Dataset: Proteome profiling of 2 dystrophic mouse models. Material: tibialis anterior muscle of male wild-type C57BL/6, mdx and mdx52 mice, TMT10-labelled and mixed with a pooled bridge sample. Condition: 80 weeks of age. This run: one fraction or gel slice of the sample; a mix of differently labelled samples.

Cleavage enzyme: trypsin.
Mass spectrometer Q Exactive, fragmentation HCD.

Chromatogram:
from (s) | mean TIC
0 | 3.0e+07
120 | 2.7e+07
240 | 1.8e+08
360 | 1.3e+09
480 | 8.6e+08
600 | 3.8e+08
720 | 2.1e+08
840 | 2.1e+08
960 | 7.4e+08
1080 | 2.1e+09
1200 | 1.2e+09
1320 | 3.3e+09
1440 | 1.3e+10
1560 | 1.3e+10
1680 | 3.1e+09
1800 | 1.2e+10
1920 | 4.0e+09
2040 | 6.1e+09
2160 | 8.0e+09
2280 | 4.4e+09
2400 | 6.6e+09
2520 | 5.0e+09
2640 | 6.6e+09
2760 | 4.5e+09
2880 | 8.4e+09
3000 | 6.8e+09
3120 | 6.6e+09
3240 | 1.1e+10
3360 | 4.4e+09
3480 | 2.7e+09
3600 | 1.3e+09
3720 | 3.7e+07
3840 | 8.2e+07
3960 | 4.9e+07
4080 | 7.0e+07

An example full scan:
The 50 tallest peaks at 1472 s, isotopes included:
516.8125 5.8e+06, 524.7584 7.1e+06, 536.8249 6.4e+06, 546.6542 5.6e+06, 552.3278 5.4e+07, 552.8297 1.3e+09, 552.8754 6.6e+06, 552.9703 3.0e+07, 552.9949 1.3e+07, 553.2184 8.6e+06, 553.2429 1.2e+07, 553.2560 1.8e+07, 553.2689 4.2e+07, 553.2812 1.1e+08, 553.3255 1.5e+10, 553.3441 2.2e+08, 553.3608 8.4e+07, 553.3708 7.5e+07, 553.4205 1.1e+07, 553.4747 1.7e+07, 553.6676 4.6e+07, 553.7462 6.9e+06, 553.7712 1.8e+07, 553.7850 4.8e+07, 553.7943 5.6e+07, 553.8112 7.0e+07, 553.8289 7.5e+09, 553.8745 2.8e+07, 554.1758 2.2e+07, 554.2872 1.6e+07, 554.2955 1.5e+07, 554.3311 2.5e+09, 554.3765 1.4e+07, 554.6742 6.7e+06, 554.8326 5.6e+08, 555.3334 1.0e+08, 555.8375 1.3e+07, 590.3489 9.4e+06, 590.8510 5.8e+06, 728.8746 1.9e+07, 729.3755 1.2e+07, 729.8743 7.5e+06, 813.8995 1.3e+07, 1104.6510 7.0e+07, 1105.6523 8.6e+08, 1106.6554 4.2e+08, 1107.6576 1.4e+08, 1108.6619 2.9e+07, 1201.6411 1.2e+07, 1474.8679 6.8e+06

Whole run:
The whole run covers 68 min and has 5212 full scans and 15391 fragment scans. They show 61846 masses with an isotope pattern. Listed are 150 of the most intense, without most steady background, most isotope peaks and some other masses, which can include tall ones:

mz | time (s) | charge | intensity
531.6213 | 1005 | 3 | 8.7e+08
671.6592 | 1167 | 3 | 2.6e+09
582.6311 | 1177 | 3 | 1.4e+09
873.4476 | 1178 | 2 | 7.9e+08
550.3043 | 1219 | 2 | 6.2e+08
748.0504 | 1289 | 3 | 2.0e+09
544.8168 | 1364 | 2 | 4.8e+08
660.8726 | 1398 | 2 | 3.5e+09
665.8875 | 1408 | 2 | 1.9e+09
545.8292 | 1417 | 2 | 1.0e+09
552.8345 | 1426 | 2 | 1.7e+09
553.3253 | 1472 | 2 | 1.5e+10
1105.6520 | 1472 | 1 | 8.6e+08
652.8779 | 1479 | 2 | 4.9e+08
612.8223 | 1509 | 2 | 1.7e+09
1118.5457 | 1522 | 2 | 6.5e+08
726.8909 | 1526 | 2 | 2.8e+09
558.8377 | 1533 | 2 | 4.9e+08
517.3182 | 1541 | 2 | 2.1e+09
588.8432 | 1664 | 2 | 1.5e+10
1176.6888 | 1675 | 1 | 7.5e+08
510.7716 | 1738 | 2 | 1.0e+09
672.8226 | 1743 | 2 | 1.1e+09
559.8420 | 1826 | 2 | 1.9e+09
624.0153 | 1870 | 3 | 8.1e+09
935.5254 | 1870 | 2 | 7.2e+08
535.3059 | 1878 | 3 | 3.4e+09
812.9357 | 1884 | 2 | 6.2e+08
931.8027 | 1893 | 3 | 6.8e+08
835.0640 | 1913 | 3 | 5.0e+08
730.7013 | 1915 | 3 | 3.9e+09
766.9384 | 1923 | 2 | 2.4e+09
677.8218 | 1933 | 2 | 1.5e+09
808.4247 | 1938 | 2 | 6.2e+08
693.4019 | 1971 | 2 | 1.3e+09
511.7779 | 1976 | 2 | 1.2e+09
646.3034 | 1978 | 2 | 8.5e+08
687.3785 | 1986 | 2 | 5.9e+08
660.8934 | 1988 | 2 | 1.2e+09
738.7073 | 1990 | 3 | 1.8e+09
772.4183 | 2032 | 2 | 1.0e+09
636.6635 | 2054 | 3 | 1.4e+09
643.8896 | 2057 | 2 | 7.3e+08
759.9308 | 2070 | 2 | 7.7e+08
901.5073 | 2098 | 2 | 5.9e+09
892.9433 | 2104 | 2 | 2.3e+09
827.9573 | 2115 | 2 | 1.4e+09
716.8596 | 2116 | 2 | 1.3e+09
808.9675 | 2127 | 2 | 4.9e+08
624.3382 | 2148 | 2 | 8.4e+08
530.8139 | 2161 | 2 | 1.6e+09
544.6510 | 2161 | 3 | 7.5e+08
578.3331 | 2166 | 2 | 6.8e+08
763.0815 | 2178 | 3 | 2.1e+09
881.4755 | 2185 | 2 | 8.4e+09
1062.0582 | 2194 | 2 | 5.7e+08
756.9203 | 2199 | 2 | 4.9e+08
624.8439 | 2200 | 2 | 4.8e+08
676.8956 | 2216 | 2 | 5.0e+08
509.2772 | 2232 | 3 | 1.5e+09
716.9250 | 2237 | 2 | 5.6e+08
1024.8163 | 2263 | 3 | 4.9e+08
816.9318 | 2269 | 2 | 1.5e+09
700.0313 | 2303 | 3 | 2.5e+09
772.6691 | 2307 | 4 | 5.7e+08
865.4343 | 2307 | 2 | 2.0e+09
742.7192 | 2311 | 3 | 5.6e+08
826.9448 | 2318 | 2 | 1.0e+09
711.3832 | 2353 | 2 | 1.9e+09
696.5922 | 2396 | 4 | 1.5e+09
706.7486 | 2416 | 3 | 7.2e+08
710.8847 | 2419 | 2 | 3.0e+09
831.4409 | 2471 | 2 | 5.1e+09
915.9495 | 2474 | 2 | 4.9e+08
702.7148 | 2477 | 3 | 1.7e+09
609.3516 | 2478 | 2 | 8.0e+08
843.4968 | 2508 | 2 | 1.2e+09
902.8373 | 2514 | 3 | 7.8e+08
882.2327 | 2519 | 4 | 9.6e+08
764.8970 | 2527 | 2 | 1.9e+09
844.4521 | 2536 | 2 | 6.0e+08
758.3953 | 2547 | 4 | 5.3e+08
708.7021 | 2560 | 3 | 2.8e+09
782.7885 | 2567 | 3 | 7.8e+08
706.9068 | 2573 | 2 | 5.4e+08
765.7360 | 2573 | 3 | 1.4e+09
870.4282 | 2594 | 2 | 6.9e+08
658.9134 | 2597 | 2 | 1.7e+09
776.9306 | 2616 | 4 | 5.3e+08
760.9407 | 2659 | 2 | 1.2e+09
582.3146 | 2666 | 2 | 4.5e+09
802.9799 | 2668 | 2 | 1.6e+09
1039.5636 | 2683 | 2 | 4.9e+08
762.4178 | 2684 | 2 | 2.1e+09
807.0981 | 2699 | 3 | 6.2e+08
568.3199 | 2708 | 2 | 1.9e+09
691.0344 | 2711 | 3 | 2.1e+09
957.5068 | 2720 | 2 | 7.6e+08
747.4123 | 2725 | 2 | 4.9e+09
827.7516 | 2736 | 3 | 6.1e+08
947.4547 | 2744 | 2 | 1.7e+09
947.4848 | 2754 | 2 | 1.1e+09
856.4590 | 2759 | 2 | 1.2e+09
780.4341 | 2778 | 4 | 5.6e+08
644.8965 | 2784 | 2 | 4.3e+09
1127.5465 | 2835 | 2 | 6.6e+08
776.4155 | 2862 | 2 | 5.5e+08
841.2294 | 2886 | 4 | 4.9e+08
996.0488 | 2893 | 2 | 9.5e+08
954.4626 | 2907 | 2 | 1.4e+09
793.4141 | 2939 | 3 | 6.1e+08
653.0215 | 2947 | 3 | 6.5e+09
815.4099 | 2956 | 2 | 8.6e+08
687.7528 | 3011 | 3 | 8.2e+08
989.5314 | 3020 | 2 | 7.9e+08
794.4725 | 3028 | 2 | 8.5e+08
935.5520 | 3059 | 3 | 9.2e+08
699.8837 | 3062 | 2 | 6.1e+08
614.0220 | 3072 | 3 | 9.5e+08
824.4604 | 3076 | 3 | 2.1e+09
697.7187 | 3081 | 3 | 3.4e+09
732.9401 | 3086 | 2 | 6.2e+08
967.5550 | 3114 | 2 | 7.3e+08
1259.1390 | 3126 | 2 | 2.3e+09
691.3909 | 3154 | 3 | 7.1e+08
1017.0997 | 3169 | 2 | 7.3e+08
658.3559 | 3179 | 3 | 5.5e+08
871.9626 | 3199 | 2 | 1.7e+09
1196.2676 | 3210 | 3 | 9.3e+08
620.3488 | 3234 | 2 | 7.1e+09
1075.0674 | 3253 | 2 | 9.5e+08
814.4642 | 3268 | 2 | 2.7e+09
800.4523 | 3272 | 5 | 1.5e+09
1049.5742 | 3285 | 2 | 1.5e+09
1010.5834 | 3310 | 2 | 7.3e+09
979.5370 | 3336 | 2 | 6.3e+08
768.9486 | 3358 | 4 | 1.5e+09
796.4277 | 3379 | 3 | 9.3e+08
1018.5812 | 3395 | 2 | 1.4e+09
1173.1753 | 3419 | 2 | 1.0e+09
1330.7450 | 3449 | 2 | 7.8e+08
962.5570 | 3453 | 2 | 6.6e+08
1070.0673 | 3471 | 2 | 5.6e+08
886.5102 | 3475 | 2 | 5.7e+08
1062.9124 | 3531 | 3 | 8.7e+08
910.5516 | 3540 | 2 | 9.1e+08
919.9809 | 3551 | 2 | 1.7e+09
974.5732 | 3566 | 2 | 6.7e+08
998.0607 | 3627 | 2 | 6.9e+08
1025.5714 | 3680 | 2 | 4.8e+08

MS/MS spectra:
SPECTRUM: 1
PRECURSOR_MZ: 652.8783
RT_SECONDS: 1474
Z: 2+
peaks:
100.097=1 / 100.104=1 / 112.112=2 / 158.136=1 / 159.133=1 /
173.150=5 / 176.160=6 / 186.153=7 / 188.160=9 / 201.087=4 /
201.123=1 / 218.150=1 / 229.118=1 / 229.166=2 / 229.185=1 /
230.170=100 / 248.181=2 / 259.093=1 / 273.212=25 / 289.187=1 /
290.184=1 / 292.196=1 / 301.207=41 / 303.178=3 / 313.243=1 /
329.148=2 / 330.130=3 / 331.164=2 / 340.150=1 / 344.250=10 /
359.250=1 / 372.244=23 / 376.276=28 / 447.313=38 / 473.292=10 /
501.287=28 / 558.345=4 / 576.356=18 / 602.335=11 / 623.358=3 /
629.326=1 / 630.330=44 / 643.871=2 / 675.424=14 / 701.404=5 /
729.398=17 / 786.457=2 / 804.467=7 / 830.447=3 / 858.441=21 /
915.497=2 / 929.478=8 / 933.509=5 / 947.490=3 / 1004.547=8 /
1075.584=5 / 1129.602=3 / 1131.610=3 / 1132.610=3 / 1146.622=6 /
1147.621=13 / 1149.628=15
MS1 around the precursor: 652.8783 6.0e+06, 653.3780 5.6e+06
Peak labels: 376.276 y1; 447.313 y2; 576.356 y3; 675.424 y4; 804.467 y5; 933.509 y6; 1004.547 y7; 301.207 b1; 372.244 b2; 501.287 b3; 630.330 b4; 729.398 b5; 858.441 b6; 929.478 b7; 359.250 y1-NH3; 558.345 y3-H2O; 786.457 y5-H2O; 915.497 y6-H2O; 273.212 a1; 344.250 a2; 473.292 a3; 602.335 a4; 701.404 a5; 830.447 a6; 643.871 parent-H2O(2+); 201.087 internal AE; 201.123 internal EV-CO; 229.118 internal EV; 259.093 internal EE; 330.130 internal AEE; 230.170 whole tag
Candidate: [TMT6plex]-AAEEVEAK[TMT6plex] - very strong
Source protein: MICOS complex subunit Mic19 (Chchd3, Q9CRB9)

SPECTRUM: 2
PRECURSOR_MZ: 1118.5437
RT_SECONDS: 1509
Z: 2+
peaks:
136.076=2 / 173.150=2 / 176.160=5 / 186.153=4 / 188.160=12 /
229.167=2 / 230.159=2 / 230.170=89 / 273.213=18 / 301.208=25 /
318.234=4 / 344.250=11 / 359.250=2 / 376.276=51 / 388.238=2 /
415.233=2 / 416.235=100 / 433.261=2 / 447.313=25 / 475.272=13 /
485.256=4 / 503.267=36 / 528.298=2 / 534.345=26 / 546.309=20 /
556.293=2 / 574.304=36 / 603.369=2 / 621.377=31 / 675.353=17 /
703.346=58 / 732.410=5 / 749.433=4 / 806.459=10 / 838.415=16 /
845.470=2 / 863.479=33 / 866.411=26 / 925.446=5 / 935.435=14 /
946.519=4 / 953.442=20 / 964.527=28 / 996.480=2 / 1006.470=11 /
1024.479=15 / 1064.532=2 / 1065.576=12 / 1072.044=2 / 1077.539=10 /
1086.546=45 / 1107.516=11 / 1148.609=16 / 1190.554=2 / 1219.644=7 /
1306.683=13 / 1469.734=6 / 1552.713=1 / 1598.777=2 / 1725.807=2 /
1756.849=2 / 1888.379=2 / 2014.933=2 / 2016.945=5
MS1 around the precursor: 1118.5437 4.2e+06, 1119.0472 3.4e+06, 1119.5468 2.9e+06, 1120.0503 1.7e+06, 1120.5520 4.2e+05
Peak labels: 376.276 y1; 447.313 y2; 534.345 y3; 621.377 y4; 749.433 y5; 806.459 y6; 863.479 y7; 964.527 y8; 1065.576 y9; 301.208 b1; 416.235 b2; 503.267 b3; 574.304 b4; 703.346 b5; 866.411 b6; 953.442 b7; 1024.479 b8; 359.250 y1-NH3; 603.369 y4-H2O; 732.410 y5-NH3; 845.470 y7-H2O; 946.519 y8-H2O; 1148.609 y10-CH4SO; 1219.644 y11-CH4SO; 1306.683 y12-CH4SO; 1598.777 y14-CH4SO; 1756.849 y16-CH4SO; 485.256 b3-H2O; 556.293 b4-H2O; 935.435 b7-H2O; 1006.470 b8-H2O; 1107.516 b9-CH4SO; 273.213 a1; 388.238 a2; 475.272 a3; 546.309 a4; 675.353 a5; 838.415 a6; 925.446 a7; 996.480 a8; 1086.546 parent-CH4SO(2+); 136.076 imm(Y); 230.170 whole tag
Candidate: [TMT6plex]-ADSAEYSAM[Oxidation]TTGGQSSAK[TMT6plex] - very strong
Source protein: Myosin-binding protein C, slow-type (Mybpc1, Q6P6L5)

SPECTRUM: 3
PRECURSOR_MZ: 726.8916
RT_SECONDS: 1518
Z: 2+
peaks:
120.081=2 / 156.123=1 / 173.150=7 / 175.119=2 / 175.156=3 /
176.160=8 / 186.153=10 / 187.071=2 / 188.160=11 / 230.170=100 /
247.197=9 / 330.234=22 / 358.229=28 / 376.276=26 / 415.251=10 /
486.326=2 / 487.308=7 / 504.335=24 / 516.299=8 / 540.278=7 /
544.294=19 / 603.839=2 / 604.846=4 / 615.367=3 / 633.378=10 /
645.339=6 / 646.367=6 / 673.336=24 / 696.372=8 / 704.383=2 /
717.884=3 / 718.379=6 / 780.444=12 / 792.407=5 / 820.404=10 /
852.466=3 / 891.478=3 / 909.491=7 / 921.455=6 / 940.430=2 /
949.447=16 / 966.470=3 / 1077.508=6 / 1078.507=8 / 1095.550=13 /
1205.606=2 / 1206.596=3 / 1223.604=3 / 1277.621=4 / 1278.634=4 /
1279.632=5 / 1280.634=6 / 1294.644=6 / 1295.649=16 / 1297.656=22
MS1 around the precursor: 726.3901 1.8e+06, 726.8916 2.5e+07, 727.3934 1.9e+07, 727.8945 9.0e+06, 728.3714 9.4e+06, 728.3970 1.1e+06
Peak labels: 376.276 y1; 504.335 y2; 633.378 y3; 780.444 y4; 909.491 y5; 1095.550 y7; 358.229 b1; 415.251 b2; 544.294 b3; 673.336 b4; 820.404 b5; 949.447 b6; 1077.508 b7; 486.326 y2-H2O; 487.308 y2-NH3; 615.367 y3-H2O; 891.478 y5-H2O; 330.234 a1; 516.299 a3; 645.339 a4; 792.407 a5; 921.455 a6; 717.884 parent-H2O(2+); 718.379 parent-NH3(2+); 187.071 internal GE; 120.081 imm(F); 230.170 whole tag; 1078.507 b7 isotope
Candidate: [TMT6plex]-QGEEFEQK[TMT6plex] - very strong
Source protein: Adenylate kinase isoenzyme 1 (Ak1, Q9R0Y5)

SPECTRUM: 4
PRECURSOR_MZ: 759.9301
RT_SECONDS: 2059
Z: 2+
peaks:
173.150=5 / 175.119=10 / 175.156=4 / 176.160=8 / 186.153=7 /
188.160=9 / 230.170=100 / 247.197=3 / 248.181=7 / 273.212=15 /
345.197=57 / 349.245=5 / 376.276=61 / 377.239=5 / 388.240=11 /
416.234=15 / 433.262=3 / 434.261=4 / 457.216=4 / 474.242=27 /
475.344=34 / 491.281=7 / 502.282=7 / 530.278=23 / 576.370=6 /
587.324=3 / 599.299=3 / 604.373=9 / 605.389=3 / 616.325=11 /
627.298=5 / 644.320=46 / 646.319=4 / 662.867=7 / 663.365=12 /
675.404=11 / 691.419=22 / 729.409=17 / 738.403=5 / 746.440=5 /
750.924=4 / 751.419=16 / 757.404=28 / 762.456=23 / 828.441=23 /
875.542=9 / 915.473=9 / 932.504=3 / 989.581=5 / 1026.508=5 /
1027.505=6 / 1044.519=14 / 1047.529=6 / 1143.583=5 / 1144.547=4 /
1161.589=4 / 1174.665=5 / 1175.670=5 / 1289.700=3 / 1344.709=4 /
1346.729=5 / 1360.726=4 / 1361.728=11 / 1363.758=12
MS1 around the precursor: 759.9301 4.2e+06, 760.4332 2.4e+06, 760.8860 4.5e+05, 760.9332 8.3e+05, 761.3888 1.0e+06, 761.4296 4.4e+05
Peak labels: 376.276 y1; 475.344 y2; 691.419 y4; 762.456 y5; 875.542 y6; 989.581 y7; 1174.665 y9; 345.197 b1; 416.234 b2; 530.278 b3; 644.320 b4; 757.404 b5; 828.441 b6; 915.473 b7; 1044.519 b8; 1143.583 b9; 627.298 b4-NH3; 1026.508 b8-H2O; 388.240 a2; 502.282 a3; 616.325 a4; 729.409 a5; 750.924 parent-H2O(2+); 751.419 parent-NH3(2+); 230.170 whole tag; 1027.505 b8-H2O isotope; 1175.670 y9 isotope
Candidate: [TMT6plex]-DANNLASEVK[TMT6plex] - very strong
Source protein: Nebulin (Neb, A0A571BF58)

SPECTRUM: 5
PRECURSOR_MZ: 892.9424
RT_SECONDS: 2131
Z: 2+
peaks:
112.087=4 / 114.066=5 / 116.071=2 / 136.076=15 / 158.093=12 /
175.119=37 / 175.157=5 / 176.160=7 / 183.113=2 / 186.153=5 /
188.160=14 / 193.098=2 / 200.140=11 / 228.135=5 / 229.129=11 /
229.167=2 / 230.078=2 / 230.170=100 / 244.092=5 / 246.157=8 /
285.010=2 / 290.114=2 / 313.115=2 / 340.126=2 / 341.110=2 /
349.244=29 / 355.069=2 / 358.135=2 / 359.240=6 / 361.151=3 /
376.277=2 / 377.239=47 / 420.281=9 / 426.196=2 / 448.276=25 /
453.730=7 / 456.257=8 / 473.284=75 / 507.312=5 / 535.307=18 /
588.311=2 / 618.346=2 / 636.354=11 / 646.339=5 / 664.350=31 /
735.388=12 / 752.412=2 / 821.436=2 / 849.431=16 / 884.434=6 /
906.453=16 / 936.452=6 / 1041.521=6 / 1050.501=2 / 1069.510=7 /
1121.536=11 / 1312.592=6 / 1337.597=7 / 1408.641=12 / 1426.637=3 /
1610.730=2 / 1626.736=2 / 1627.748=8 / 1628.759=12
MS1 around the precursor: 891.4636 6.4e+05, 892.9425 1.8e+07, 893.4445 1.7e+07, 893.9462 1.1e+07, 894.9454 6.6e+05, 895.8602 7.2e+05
Peak labels: 175.119 y1; 246.157 y2; 359.240 y3; 473.284 y4; 588.311 y5; 936.452 y8; 1050.501 y9; 1121.536 y10; 1337.597 y12; 1408.641 y13; 377.239 b1; 448.276 b2; 535.307 b3; 664.350 b4; 735.388 b5; 849.431 b6; 906.453 b7; 1069.510 b8; 1312.592 b10; 1426.637 b11; 158.093 y1-NH3; 229.129 y2-NH3; 456.257 y4-NH3; 646.339 b4-H2O; 349.244 a1; 420.281 a2; 507.312 a3; 636.354 a4; 821.436 a6; 1041.521 a8; 884.434 parent-NH3(2+); 200.140 internal NI-CO; 228.135 internal NI; 230.078 internal DN; 244.092 internal QD; 358.135 internal QDN; 112.087 imm(R-NH3); 136.076 imm(Y); 230.170 whole tag
Candidate: [TMT6plex]-FASEANGYQDNIAR - very strong
Source protein: Desmin (Des, P31001)

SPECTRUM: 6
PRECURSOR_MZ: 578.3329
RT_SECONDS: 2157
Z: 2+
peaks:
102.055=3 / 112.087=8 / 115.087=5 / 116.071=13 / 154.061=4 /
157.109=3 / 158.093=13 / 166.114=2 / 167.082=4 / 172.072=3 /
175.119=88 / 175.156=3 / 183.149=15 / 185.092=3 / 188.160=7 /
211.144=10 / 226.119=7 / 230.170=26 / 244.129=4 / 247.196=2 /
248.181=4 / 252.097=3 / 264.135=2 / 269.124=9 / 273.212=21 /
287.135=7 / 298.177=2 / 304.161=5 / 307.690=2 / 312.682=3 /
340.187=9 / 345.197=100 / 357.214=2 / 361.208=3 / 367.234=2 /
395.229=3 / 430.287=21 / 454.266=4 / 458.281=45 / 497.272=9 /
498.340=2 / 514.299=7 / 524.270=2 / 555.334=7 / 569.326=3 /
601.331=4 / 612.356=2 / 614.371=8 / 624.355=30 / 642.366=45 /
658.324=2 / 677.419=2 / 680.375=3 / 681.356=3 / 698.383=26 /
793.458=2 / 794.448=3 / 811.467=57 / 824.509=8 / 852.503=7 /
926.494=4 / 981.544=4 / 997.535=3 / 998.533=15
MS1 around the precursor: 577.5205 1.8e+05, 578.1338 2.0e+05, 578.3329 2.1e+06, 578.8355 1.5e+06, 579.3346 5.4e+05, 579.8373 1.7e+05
Peak labels: 175.119 y1; 304.161 y2; 514.299 y4; 601.331 y5; 698.383 y6; 811.467 y7; 345.197 b1; 458.281 b2; 555.334 b3; 642.366 b4; 852.503 b6; 981.544 b7; 157.109 y1-H2O; 158.093 y1-NH3; 287.135 y2-NH3; 497.272 y4-NH3; 680.375 y6-H2O; 681.356 y6-NH3; 793.458 y7-H2O; 794.448 y7-NH3; 624.355 b4-H2O; 430.287 a2; 614.371 a4; 824.509 a6; 569.326 parent-H2O(2+); 167.082 internal PS-H2O; 183.149 internal LP-CO; 185.092 internal PS; 211.144 internal LP; 298.177 internal LPS; 340.187 internal PIE; 395.229 internal LPSP; 524.270 internal PSPIE; 102.055 imm(E); 112.087 imm(R-NH3); 230.170 whole tag
Candidate: [TMT6plex]-DLPSPIER - very strong
Source protein: Ighg protein (Ighg, Q8R3H6)

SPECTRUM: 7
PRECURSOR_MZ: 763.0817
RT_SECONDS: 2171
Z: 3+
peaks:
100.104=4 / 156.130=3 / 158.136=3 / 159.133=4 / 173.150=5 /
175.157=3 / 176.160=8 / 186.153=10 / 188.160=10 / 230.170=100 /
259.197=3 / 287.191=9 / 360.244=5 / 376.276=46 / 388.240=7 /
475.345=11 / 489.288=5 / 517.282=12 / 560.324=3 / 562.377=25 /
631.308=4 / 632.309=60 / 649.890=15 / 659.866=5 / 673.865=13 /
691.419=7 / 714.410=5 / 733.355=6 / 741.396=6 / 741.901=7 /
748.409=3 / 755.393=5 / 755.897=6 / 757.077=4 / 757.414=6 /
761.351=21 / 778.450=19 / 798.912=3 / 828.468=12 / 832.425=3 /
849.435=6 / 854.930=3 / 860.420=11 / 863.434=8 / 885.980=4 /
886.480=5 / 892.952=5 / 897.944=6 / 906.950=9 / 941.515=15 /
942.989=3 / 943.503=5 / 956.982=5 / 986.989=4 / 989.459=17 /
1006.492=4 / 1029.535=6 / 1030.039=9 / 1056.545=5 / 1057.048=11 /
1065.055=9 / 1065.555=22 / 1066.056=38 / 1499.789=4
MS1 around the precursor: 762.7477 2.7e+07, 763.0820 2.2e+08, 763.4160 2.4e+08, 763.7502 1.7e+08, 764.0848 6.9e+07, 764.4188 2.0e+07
Peak labels: 376.276 y1; 475.345 y2; 562.377 y3; 691.419 y4; 778.450 y5; 941.515 y6; 649.890 y7(2+); 714.410 y8(2+); 828.468 y10(2+); 885.980 y11(2+); 287.191 b1; 388.240 b2; 517.282 b3; 632.309 b4; 761.351 b5; 860.420 b6; 989.459 b7; 673.865 b8(2+); 755.393 b9(2+); 798.912 b10(2+); 863.434 b11(2+); 906.950 b12(2+); 897.944 b12-H2O(2+); 259.197 a1; 360.244 a2; 489.288 a3; 733.355 a5; 832.425 a6; 757.077 parent-H2O(3+); 230.170 whole tag; 755.897 b9(2+) isotope; 757.414 parent-H2O(3+) isotope; 886.480 y11(2+) isotope
Candidate: [TMT6plex]-GTEDEVEK[TMT6plex]YSESVK[TMT6plex] - very strong
Source protein: Tropomyosin beta chain (Tpm2, P58774)

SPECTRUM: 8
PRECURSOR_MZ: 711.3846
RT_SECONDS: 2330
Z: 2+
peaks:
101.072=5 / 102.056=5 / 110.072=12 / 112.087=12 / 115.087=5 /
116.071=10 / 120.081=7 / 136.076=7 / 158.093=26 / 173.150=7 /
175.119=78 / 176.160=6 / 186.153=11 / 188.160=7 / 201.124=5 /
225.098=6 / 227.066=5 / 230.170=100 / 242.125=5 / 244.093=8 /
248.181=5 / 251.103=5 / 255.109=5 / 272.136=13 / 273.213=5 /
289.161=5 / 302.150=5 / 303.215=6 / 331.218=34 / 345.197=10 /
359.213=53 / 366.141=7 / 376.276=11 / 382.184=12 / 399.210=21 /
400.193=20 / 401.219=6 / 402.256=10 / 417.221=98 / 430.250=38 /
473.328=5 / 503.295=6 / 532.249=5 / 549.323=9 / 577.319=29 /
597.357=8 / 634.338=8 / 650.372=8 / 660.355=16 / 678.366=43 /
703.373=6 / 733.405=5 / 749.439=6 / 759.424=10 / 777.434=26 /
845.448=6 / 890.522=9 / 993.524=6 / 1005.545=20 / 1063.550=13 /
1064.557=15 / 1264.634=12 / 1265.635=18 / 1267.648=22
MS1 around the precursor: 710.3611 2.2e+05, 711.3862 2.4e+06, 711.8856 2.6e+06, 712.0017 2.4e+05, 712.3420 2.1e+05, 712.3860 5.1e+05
Peak labels: 175.119 y1; 289.161 y2; 417.221 y3; 532.249 y4; 845.448 y7; 1063.550 y9; 359.213 b1; 430.250 b2; 577.319 b3; 678.366 b4; 777.434 b5; 890.522 b6; 1005.545 b7; 158.093 y1-NH3; 272.136 y2-NH3; 399.210 y3-H2O; 400.193 y3-NH3; 660.355 b4-H2O; 759.424 b5-H2O; 331.218 a1; 402.256 a2; 549.323 a3; 650.372 a4; 749.439 a5; 201.124 internal TV; 244.093 internal DQ; 101.072 imm(Q); 102.056 imm(E); 112.087 imm(R-NH3); 120.081 imm(F); 230.170 whole tag; 1064.557 y9 isotope
Candidate: [TMT6plex]-EAFTVIDQNR - very strong
Source protein: Myosin regulatory light chain 11 (Myl11, P97457)

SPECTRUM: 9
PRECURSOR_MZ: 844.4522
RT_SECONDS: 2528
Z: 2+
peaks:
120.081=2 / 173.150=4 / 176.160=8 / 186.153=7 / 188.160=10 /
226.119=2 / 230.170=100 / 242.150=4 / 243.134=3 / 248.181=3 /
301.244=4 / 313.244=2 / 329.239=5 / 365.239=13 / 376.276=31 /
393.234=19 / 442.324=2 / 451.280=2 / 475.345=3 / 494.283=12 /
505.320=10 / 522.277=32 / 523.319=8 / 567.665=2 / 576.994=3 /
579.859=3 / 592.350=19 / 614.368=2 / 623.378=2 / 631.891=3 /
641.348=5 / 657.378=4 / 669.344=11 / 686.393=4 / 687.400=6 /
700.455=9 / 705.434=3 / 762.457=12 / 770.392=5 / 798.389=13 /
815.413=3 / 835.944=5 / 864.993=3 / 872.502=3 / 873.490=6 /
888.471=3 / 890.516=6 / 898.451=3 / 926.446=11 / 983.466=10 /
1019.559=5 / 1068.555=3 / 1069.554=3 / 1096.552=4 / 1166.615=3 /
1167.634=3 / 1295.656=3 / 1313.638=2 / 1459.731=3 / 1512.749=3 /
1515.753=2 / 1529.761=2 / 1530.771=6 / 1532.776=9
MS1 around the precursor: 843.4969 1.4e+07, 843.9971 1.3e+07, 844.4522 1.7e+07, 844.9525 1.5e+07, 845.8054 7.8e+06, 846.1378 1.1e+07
Peak labels: 376.276 y1; 505.320 y2; 592.350 y3; 705.434 y4; 762.457 y5; 890.516 y6; 1019.559 y7; 393.234 b1; 522.277 b2; 669.344 b3; 798.389 b4; 926.446 b5; 983.466 b6; 1096.552 b7; 872.502 y6-H2O; 873.490 y6-NH3; 365.239 a1; 494.283 a2; 641.348 a3; 770.392 a4; 898.451 a5; 1068.555 a7; 835.944 parent-NH3(2+); 120.081 imm(F); 230.170 whole tag; 1069.554 a7 isotope
Candidate: [TMT6plex]-YEFEQGLSEK[TMT6plex] - very strong
Source protein: MICOS complex subunit Mic60 (Immt, Q8CAQ8)

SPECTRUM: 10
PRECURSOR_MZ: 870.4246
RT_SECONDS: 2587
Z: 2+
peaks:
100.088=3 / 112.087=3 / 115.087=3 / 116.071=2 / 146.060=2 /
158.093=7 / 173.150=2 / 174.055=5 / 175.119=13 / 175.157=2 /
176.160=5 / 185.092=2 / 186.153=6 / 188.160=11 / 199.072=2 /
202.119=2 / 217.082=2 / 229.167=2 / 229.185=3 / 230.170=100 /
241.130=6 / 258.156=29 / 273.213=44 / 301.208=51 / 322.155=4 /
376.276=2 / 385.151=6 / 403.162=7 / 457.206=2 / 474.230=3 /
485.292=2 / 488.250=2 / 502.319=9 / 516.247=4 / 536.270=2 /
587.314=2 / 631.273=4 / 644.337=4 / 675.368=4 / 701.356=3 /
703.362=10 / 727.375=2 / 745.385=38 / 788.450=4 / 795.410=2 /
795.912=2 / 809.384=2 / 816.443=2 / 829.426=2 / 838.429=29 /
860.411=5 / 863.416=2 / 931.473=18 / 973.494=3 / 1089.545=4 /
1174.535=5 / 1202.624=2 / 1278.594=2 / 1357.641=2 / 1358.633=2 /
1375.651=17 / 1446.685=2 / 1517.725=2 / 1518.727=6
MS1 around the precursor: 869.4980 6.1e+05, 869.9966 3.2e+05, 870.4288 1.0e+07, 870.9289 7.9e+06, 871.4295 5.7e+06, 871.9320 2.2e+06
Peak labels: 175.119 y1; 322.155 y2; 809.384 y7; 301.208 b1; 485.292 b3; 703.362 b4; 816.443 b5; 931.473 b6; 1089.545 b8; 1202.624 b9; 158.093 y1-NH3; 258.156 y2-CH4SO; 474.230 y4-CH4SO; 587.314 y5-CH4SO; 644.337 y6-CH4SO; 745.385 y7-CH4SO; 860.411 y8-CH4SO; 973.494 y9-CH4SO; 1278.594 y11-CH4SO; 1375.651 y12-CH4SO; 273.213 a1; 675.368 a4; 788.450 a5; 838.429 parent-CH4SO(2+); 385.151 internal PSW[Dioxidation]-H2O; 403.162 internal PSW[Dioxidation]; 516.247 internal PSW[Dioxidation]I; 631.273 internal PSW[Dioxidation]ID; 112.087 imm(R-NH3); 230.170 whole tag
Candidate: [TMT6plex]-APSW[Dioxidation]IDTGLSEM[Oxidation]R - strong
Source protein: Alpha-crystallin B chain (Cryab, P23927)

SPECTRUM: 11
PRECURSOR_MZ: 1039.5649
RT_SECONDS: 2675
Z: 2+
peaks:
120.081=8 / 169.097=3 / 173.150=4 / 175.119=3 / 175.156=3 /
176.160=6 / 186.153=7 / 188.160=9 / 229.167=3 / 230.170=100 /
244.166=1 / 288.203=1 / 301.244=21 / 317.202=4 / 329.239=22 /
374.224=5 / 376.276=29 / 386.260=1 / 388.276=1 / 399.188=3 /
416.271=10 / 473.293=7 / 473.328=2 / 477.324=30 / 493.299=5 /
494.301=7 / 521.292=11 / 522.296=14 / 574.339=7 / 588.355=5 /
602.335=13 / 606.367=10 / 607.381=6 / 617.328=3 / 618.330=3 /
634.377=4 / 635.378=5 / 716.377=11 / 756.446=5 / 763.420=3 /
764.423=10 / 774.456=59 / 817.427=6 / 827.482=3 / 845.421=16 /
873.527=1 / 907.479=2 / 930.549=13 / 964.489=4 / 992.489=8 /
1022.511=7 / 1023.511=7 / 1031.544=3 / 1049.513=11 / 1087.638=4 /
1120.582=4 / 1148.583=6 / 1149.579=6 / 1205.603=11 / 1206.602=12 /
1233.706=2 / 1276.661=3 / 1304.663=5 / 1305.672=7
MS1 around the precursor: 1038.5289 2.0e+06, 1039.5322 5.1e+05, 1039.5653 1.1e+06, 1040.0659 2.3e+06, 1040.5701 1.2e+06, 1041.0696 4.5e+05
Peak labels: 376.276 y1; 477.324 y2; 606.367 y3; 774.456 y5; 873.527 y6; 930.549 y7; 1233.706 y10; 329.239 b1; 416.271 b2; 473.293 b3; 602.335 b4; 716.377 b5; 845.421 b6; 992.489 b7; 1049.513 b8; 1148.583 b9; 1205.603 b10; 1304.663 b11; 588.355 y3-H2O; 756.446 y5-H2O; 301.244 a1; 388.276 a2; 574.339 a4; 817.427 a6; 964.489 a7; 1120.582 a9; 169.097 internal PA; 399.188 internal PAET; 120.081 imm(F); 230.170 whole tag; 1149.579 b9 isotope; 1206.602 b10 isotope; 1305.672 b11 isotope
Candidate: [TMT6plex]-VSGENEFGVGVPAETK[TMT6plex] - very strong
Source protein: Titin (Ttn, A2ASS6)

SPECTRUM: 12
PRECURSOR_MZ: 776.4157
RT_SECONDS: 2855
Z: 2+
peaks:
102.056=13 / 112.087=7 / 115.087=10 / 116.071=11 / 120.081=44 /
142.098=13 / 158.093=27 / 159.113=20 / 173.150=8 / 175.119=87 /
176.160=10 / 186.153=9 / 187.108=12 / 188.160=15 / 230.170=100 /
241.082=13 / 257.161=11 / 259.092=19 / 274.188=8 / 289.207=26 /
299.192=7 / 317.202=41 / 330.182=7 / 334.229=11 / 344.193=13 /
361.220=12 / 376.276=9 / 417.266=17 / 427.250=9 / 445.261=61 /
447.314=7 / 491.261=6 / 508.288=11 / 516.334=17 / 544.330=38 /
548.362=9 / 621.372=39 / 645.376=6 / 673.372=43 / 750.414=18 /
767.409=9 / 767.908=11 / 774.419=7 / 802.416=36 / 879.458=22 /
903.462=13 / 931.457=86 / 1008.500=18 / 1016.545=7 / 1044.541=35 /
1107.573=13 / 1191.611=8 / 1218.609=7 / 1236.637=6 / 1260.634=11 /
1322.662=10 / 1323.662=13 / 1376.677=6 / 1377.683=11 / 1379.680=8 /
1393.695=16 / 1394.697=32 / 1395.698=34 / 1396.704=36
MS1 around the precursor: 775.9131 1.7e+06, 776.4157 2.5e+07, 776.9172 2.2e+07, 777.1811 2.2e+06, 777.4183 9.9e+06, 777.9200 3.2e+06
Peak labels: 175.119 y1; 274.188 y2; 361.220 y3; 508.288 y4; 621.372 y5; 750.414 y6; 879.458 y7; 1008.500 y8; 1107.573 y9; 317.202 b1; 445.261 b2; 544.330 b3; 673.372 b4; 802.416 b5; 931.457 b6; 1044.541 b7; 1191.611 b8; 158.093 y1-NH3; 257.161 y2-NH3; 344.193 y3-NH3; 491.261 y4-NH3; 1218.609 y10-NH3; 427.250 b2-H2O; 1260.634 b9-H2O; 289.207 a1; 417.266 a2; 516.334 a3; 645.376 a4; 774.419 a5; 903.462 a6; 1016.545 a7; 767.409 parent-H2O(2+); 767.908 parent-NH3(2+); 159.113 internal SV-CO; 187.108 internal SV; 241.082 internal EE-H2O; 259.092 internal EE; 102.056 imm(E); 112.087 imm(R-NH3); 120.081 imm(F); 230.170 whole tag
Candidate: [TMT6plex]-SQVEEELFSVR - very strong
Source protein: Plectin (Plec, Q9QXS1)

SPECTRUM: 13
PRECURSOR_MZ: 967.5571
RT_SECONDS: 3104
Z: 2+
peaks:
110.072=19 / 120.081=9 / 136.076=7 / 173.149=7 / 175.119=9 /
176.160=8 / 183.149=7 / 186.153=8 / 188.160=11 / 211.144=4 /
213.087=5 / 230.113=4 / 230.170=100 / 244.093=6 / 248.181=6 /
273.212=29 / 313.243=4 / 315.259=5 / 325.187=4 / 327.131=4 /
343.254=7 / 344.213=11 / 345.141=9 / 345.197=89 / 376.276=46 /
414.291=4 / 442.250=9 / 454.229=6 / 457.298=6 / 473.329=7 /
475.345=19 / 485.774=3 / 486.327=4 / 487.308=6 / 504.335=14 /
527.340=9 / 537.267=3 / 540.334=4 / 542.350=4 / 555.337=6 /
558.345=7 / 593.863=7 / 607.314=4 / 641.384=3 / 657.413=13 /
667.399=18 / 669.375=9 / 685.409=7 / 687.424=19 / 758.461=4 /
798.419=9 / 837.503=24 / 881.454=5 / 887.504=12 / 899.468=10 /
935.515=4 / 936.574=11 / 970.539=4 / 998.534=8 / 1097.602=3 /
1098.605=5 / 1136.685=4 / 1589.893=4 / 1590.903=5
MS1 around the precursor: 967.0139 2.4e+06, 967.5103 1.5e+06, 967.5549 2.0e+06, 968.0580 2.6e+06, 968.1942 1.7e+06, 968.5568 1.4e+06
Peak labels: 376.276 y1; 504.335 y2; 667.399 y3; 837.503 y5; 936.574 y6; 1136.685 y8; 1589.893 y12; 345.197 b1; 442.250 b2; 555.337 b3; 669.375 b4; 798.419 b5; 899.468 b6; 998.534 b7; 1097.602 b8; 486.327 y2-H2O; 487.308 y2-NH3; 881.454 b6-H2O; 527.340 a3; 641.384 a4; 970.539 a7; 183.149 internal PL-CO; 211.144 internal PL; 244.093 internal NE; 325.187 internal PLN; 327.131 internal NET-H2O; 345.141 internal NET; 454.229 internal PLNE; 136.076 imm(Y); 230.170 whole tag; 1590.903 y12 isotope
Candidate: [TMT6plex]-DPLNETVVGLYQK[TMT6plex] - very strong
Source protein: Myosin-4 (Myh4, Q5SX39) (or a close relative)
Probable second peptide in the scan: [TMT6plex]-NLTVTETQDAVFSVELTHPDVK[TMT6plex]/3 at m/z 967.86, with 457.298 b2; 475.345 y2; 558.345 b3; 657.413 b4; 687.424 y4; 758.461 b5; 887.504 b6

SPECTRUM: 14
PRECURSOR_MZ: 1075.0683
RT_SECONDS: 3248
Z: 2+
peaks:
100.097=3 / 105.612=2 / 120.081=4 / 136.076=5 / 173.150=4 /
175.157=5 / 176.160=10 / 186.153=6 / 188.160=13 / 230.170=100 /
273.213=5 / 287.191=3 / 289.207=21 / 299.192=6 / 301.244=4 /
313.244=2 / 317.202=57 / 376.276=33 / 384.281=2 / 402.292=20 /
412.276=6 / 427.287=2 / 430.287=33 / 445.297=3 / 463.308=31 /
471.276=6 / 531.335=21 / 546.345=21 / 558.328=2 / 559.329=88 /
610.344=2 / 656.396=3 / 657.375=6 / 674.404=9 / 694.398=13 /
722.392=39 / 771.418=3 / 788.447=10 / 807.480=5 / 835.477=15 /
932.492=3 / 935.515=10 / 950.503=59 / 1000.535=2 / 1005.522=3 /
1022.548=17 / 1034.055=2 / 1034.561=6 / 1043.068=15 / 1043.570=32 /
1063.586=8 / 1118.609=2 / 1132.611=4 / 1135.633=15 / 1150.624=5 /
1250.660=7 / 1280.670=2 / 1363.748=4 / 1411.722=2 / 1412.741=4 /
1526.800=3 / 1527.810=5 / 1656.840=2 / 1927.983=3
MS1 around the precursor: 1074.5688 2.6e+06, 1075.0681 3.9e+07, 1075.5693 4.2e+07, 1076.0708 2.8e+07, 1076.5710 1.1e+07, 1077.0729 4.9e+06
Peak labels: 376.276 y1; 463.308 y2; 610.344 y3; 317.202 b1; 430.287 b2; 559.329 b3; 722.392 b4; 835.477 b5; 950.503 b6; 1063.586 b7; 1150.624 b8; 1411.722 b10; 445.297 y2-H2O; 546.345 y3-CH4SO; 674.404 y4-CH4SO; 788.447 y5-CH4SO; 935.515 y6-CH4SO; 1022.548 y7-CH4SO; 1135.633 y8-CH4SO; 1250.660 y9-CH4SO; 1363.748 y10-CH4SO; 1526.800 y11-CH4SO; 412.276 b2-H2O; 932.492 b6-H2O; 1132.611 b8-H2O; 289.207 a1; 402.292 a2; 531.335 a3; 694.398 a4; 807.480 a5; 1043.068 parent-CH4SO(2+); 120.081 imm(F); 136.076 imm(Y); 230.170 whole tag; 1043.570 parent-CH4SO(2+) isotope
Candidate: [TMT6plex]-SLEYLDLSFNQM[Oxidation]SK[TMT6plex] - very strong
Source protein: Lumican (Lum, P51885)

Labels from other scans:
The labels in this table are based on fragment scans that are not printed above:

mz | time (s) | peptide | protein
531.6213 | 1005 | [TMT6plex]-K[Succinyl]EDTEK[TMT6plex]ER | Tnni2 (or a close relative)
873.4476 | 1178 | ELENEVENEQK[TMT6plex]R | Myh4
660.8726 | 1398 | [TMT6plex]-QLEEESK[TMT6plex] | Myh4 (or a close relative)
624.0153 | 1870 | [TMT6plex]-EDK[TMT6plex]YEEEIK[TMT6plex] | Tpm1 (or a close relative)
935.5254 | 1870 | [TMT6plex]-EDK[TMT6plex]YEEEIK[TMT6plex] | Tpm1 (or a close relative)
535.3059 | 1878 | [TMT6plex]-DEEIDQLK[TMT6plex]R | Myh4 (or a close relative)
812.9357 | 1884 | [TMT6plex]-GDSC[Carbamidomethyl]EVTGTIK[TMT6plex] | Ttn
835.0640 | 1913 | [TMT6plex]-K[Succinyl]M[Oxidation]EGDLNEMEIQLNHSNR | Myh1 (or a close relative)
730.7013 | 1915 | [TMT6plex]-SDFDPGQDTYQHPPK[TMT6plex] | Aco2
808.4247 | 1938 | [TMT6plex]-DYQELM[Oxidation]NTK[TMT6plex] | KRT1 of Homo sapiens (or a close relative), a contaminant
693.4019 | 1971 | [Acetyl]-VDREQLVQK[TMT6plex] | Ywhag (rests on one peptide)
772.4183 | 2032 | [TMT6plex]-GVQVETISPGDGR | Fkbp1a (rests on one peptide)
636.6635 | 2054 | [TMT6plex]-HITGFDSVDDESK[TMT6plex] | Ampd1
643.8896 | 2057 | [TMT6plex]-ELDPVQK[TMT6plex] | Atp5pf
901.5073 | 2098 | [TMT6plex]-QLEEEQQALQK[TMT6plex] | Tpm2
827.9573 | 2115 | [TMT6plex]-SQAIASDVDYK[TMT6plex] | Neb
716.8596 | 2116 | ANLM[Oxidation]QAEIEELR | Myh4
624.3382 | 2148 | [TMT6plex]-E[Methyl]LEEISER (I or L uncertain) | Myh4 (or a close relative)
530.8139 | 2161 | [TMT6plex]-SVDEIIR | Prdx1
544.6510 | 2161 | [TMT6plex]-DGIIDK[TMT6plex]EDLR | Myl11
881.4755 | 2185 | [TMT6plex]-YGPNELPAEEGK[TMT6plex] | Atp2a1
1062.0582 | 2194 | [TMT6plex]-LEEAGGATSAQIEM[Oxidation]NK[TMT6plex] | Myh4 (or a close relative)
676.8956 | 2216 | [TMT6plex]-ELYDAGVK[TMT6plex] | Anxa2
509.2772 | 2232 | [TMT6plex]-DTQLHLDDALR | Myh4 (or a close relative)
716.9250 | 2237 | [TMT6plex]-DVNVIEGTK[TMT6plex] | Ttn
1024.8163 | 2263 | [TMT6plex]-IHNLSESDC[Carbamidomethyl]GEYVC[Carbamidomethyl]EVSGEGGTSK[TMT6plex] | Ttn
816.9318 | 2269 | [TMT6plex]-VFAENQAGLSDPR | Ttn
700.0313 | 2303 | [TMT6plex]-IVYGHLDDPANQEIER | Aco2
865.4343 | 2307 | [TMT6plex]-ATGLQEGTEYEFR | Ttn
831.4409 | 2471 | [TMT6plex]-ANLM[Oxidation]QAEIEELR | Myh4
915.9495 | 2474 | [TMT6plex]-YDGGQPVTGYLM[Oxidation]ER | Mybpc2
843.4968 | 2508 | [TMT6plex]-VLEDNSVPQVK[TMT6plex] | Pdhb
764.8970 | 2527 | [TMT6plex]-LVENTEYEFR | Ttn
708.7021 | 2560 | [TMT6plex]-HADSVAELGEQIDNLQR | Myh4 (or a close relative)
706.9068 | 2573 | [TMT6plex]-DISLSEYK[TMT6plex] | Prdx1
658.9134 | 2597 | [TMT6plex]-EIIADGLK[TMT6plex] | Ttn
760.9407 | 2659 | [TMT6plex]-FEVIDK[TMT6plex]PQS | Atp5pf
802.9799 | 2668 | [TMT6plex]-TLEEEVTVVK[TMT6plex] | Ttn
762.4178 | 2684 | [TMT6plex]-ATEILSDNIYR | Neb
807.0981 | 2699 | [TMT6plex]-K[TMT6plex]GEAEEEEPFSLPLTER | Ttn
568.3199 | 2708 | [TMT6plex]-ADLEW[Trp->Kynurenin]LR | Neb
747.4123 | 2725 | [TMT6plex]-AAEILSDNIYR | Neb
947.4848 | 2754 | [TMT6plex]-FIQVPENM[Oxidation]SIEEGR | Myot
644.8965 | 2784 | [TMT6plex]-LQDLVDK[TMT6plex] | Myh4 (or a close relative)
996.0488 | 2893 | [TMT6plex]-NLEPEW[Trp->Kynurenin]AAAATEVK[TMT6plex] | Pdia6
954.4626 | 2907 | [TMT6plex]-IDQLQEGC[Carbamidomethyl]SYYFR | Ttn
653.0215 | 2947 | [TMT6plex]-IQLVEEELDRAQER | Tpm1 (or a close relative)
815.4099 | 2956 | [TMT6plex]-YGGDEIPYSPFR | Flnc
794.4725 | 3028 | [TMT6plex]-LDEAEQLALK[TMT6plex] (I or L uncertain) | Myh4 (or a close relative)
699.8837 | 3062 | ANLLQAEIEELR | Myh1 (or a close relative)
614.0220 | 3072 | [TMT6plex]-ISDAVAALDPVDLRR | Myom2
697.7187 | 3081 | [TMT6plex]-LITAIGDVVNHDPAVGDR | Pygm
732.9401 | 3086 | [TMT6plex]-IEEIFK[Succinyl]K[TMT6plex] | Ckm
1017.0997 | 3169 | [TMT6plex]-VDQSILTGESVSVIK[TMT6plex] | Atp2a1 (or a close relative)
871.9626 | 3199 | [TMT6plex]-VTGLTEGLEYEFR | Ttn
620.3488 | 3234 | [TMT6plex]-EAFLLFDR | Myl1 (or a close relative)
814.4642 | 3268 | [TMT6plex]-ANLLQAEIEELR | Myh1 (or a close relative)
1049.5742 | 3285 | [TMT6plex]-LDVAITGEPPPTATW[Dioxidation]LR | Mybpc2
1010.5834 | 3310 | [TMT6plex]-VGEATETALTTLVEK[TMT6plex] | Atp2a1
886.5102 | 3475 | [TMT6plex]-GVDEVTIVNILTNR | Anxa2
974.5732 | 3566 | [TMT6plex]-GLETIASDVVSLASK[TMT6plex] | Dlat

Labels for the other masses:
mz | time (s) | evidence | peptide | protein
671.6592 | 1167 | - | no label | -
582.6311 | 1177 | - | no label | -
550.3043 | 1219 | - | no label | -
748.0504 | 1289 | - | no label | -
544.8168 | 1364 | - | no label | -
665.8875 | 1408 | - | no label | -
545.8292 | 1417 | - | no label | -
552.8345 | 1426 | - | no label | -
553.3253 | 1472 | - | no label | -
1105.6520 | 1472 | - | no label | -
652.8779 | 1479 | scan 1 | [TMT6plex]-AAEEVEAK[TMT6plex] | Chchd3
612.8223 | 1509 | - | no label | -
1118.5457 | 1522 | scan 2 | [TMT6plex]-ADSAEYSAM[Oxidation]TTGGQSSAK[TMT6plex] | Mybpc1
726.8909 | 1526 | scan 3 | [TMT6plex]-QGEEFEQK[TMT6plex] | Ak1
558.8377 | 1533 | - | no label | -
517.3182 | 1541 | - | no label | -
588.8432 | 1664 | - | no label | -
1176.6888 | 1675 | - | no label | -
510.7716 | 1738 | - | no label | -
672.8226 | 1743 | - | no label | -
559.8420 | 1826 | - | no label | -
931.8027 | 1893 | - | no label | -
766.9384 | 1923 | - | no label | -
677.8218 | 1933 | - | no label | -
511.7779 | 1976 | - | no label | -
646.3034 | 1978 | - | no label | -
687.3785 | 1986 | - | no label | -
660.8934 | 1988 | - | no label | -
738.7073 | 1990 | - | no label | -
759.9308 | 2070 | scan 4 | [TMT6plex]-DANNLASEVK[TMT6plex] | Neb
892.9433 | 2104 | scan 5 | [TMT6plex]-FASEANGYQDNIAR | Des
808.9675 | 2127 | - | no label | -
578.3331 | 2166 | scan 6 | [TMT6plex]-DLPSPIER | Ighg
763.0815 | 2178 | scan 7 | [TMT6plex]-GTEDEVEK[TMT6plex]YSESVK[TMT6plex] | Tpm2
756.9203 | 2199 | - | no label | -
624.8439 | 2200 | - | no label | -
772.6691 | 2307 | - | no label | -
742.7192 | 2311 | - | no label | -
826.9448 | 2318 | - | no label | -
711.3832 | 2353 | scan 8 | [TMT6plex]-EAFTVIDQNR | Myl11
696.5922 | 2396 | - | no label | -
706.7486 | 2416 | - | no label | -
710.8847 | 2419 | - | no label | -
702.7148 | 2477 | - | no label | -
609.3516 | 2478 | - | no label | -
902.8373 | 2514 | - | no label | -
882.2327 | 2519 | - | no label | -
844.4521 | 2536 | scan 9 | [TMT6plex]-YEFEQGLSEK[TMT6plex] | Immt
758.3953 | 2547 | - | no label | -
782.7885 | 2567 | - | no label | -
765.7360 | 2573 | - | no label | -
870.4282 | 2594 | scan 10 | [TMT6plex]-APSW[Dioxidation]IDTGLSEM[Oxidation]R | Cryab
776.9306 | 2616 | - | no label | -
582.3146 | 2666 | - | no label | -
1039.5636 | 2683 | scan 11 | [TMT6plex]-VSGENEFGVGVPAETK[TMT6plex] | Ttn
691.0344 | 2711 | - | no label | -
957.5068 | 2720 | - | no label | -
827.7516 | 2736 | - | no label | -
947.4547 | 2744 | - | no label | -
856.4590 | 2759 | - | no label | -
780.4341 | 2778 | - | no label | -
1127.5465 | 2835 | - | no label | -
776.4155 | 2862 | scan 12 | [TMT6plex]-SQVEEELFSVR | Plec
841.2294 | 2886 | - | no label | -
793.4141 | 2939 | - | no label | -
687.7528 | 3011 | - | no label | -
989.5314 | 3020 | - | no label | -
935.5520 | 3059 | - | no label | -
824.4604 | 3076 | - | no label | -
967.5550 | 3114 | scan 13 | [TMT6plex]-DPLNETVVGLYQK[TMT6plex] | Myh4 (or a close relative)
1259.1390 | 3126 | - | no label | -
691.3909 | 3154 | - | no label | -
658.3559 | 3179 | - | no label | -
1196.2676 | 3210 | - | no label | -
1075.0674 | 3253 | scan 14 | [TMT6plex]-SLEYLDLSFNQM[Oxidation]SK[TMT6plex] | Lum
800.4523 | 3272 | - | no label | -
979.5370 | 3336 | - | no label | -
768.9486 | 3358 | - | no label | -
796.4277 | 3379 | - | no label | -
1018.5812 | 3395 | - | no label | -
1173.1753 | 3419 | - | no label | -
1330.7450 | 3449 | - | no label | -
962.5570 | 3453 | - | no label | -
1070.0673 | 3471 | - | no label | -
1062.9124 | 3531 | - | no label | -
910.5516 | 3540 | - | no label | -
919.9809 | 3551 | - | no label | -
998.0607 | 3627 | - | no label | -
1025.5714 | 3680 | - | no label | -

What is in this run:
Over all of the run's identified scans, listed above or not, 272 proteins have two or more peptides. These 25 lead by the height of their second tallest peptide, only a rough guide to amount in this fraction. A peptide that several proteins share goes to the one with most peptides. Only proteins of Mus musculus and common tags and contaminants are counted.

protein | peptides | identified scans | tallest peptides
Sarcoplasmic/endoplasmic reticulum calcium ATPase 1 (Atp2a1, Q8R429) | 19 | 46 | 8.4e+09 7.3e+09 7.3e+08
Tropomyosin alpha-1 chain (Tpm1, P58771) | 20 | 56 | 8.1e+09 6.5e+09 1.5e+09
Myosin-4 (Myh4, Q5SX39) | 85 | 164 | 5.1e+09 4.3e+09 3.5e+09
Aconitate hydratase, mitochondrial (Aco2, Q99KI0) | 8 | 15 | 3.9e+09 2.5e+09 1.6e+08
Nebulin (Neb, A0A571BF58) | 56 | 89 | 4.9e+09 2.1e+09 1.9e+09
Tropomyosin beta chain (Tpm2, P58774) | 11 | 16 | 5.9e+09 2.1e+09 2.0e+08
Titin (Ttn, A2ASS6) | 217 | 268 | 2.0e+09 1.9e+09 1.7e+09
Myosin light chain 1/3, skeletal muscle isoform (Myl1, P05977) | 10 | 20 | 7.1e+09 9.3e+08 4.2e+07
Myosin regulatory light chain 11 (Myl11, P97457) | 13 | 22 | 1.9e+09 7.5e+08 2.0e+08
ATP synthase peripheral stalk subunit F6, mitochondrial (Atp5pf, P97450) | 5 | 5 | 1.2e+09 7.3e+08 3.0e+07
Actin, alpha skeletal muscle (Acta1, P68134) | 15 | 20 | 1.1e+09 6.9e+08 5.9e+08
Peroxiredoxin-1 (Prdx1, P35700) | 2 | 4 | 1.6e+09 5.4e+08
Myosin-1 (Myh1, Q5SX40) | 24 | 33 | 2.7e+09 5.0e+08 4.7e+08
Annexin A2 (Anxa2, P07356) | 3 | 4 | 5.7e+08 5.0e+08 2.4e+08
Myosin-binding protein C, fast-type (Mybpc2, Q5XKE0) | 22 | 30 | 1.5e+09 4.9e+08 1.3e+08
Myosin-binding protein C, slow-type (Mybpc1, Q6P6L5) | 9 | 14 | 6.5e+08 3.7e+08 1.7e+08
Desmin (Des, P31001) | 9 | 12 | 2.3e+09 3.3e+08 2.4e+08
Parvalbumin alpha (Pvalb, P32848) | 4 | 10 | 4.2e+08 2.9e+08 2.1e+08
Plectin (Plec, Q9QXS1) | 32 | 38 | 5.5e+08 2.8e+08 2.5e+08
Creatine kinase M-type (Ckm, P07310) | 9 | 14 | 6.2e+08 2.8e+08 1.6e+08
Myomesin 2 (Myom2, Q14BI5) | 10 | 17 | 9.5e+08 2.1e+08 2.8e+07
Annexin A6 (Anxa6, P14824) | 8 | 9 | 1.5e+09 2.0e+08 2.4e+07
Glycogen phosphorylase, muscle form (Pygm, Q9WUB3) | 12 | 17 | 3.4e+09 1.8e+08 1.6e+08
Troponin T, fast skeletal muscle (Tnnt3, Q9QZ47) | 8 | 13 | 1.9e+08 1.7e+08 2.4e+07
ATP synthase F(1) complex catalytic subunit beta, mitochondrial (Atp5f1b, P56480) | 4 | 7 | 2.8e+09 1.6e+08 4.0e+07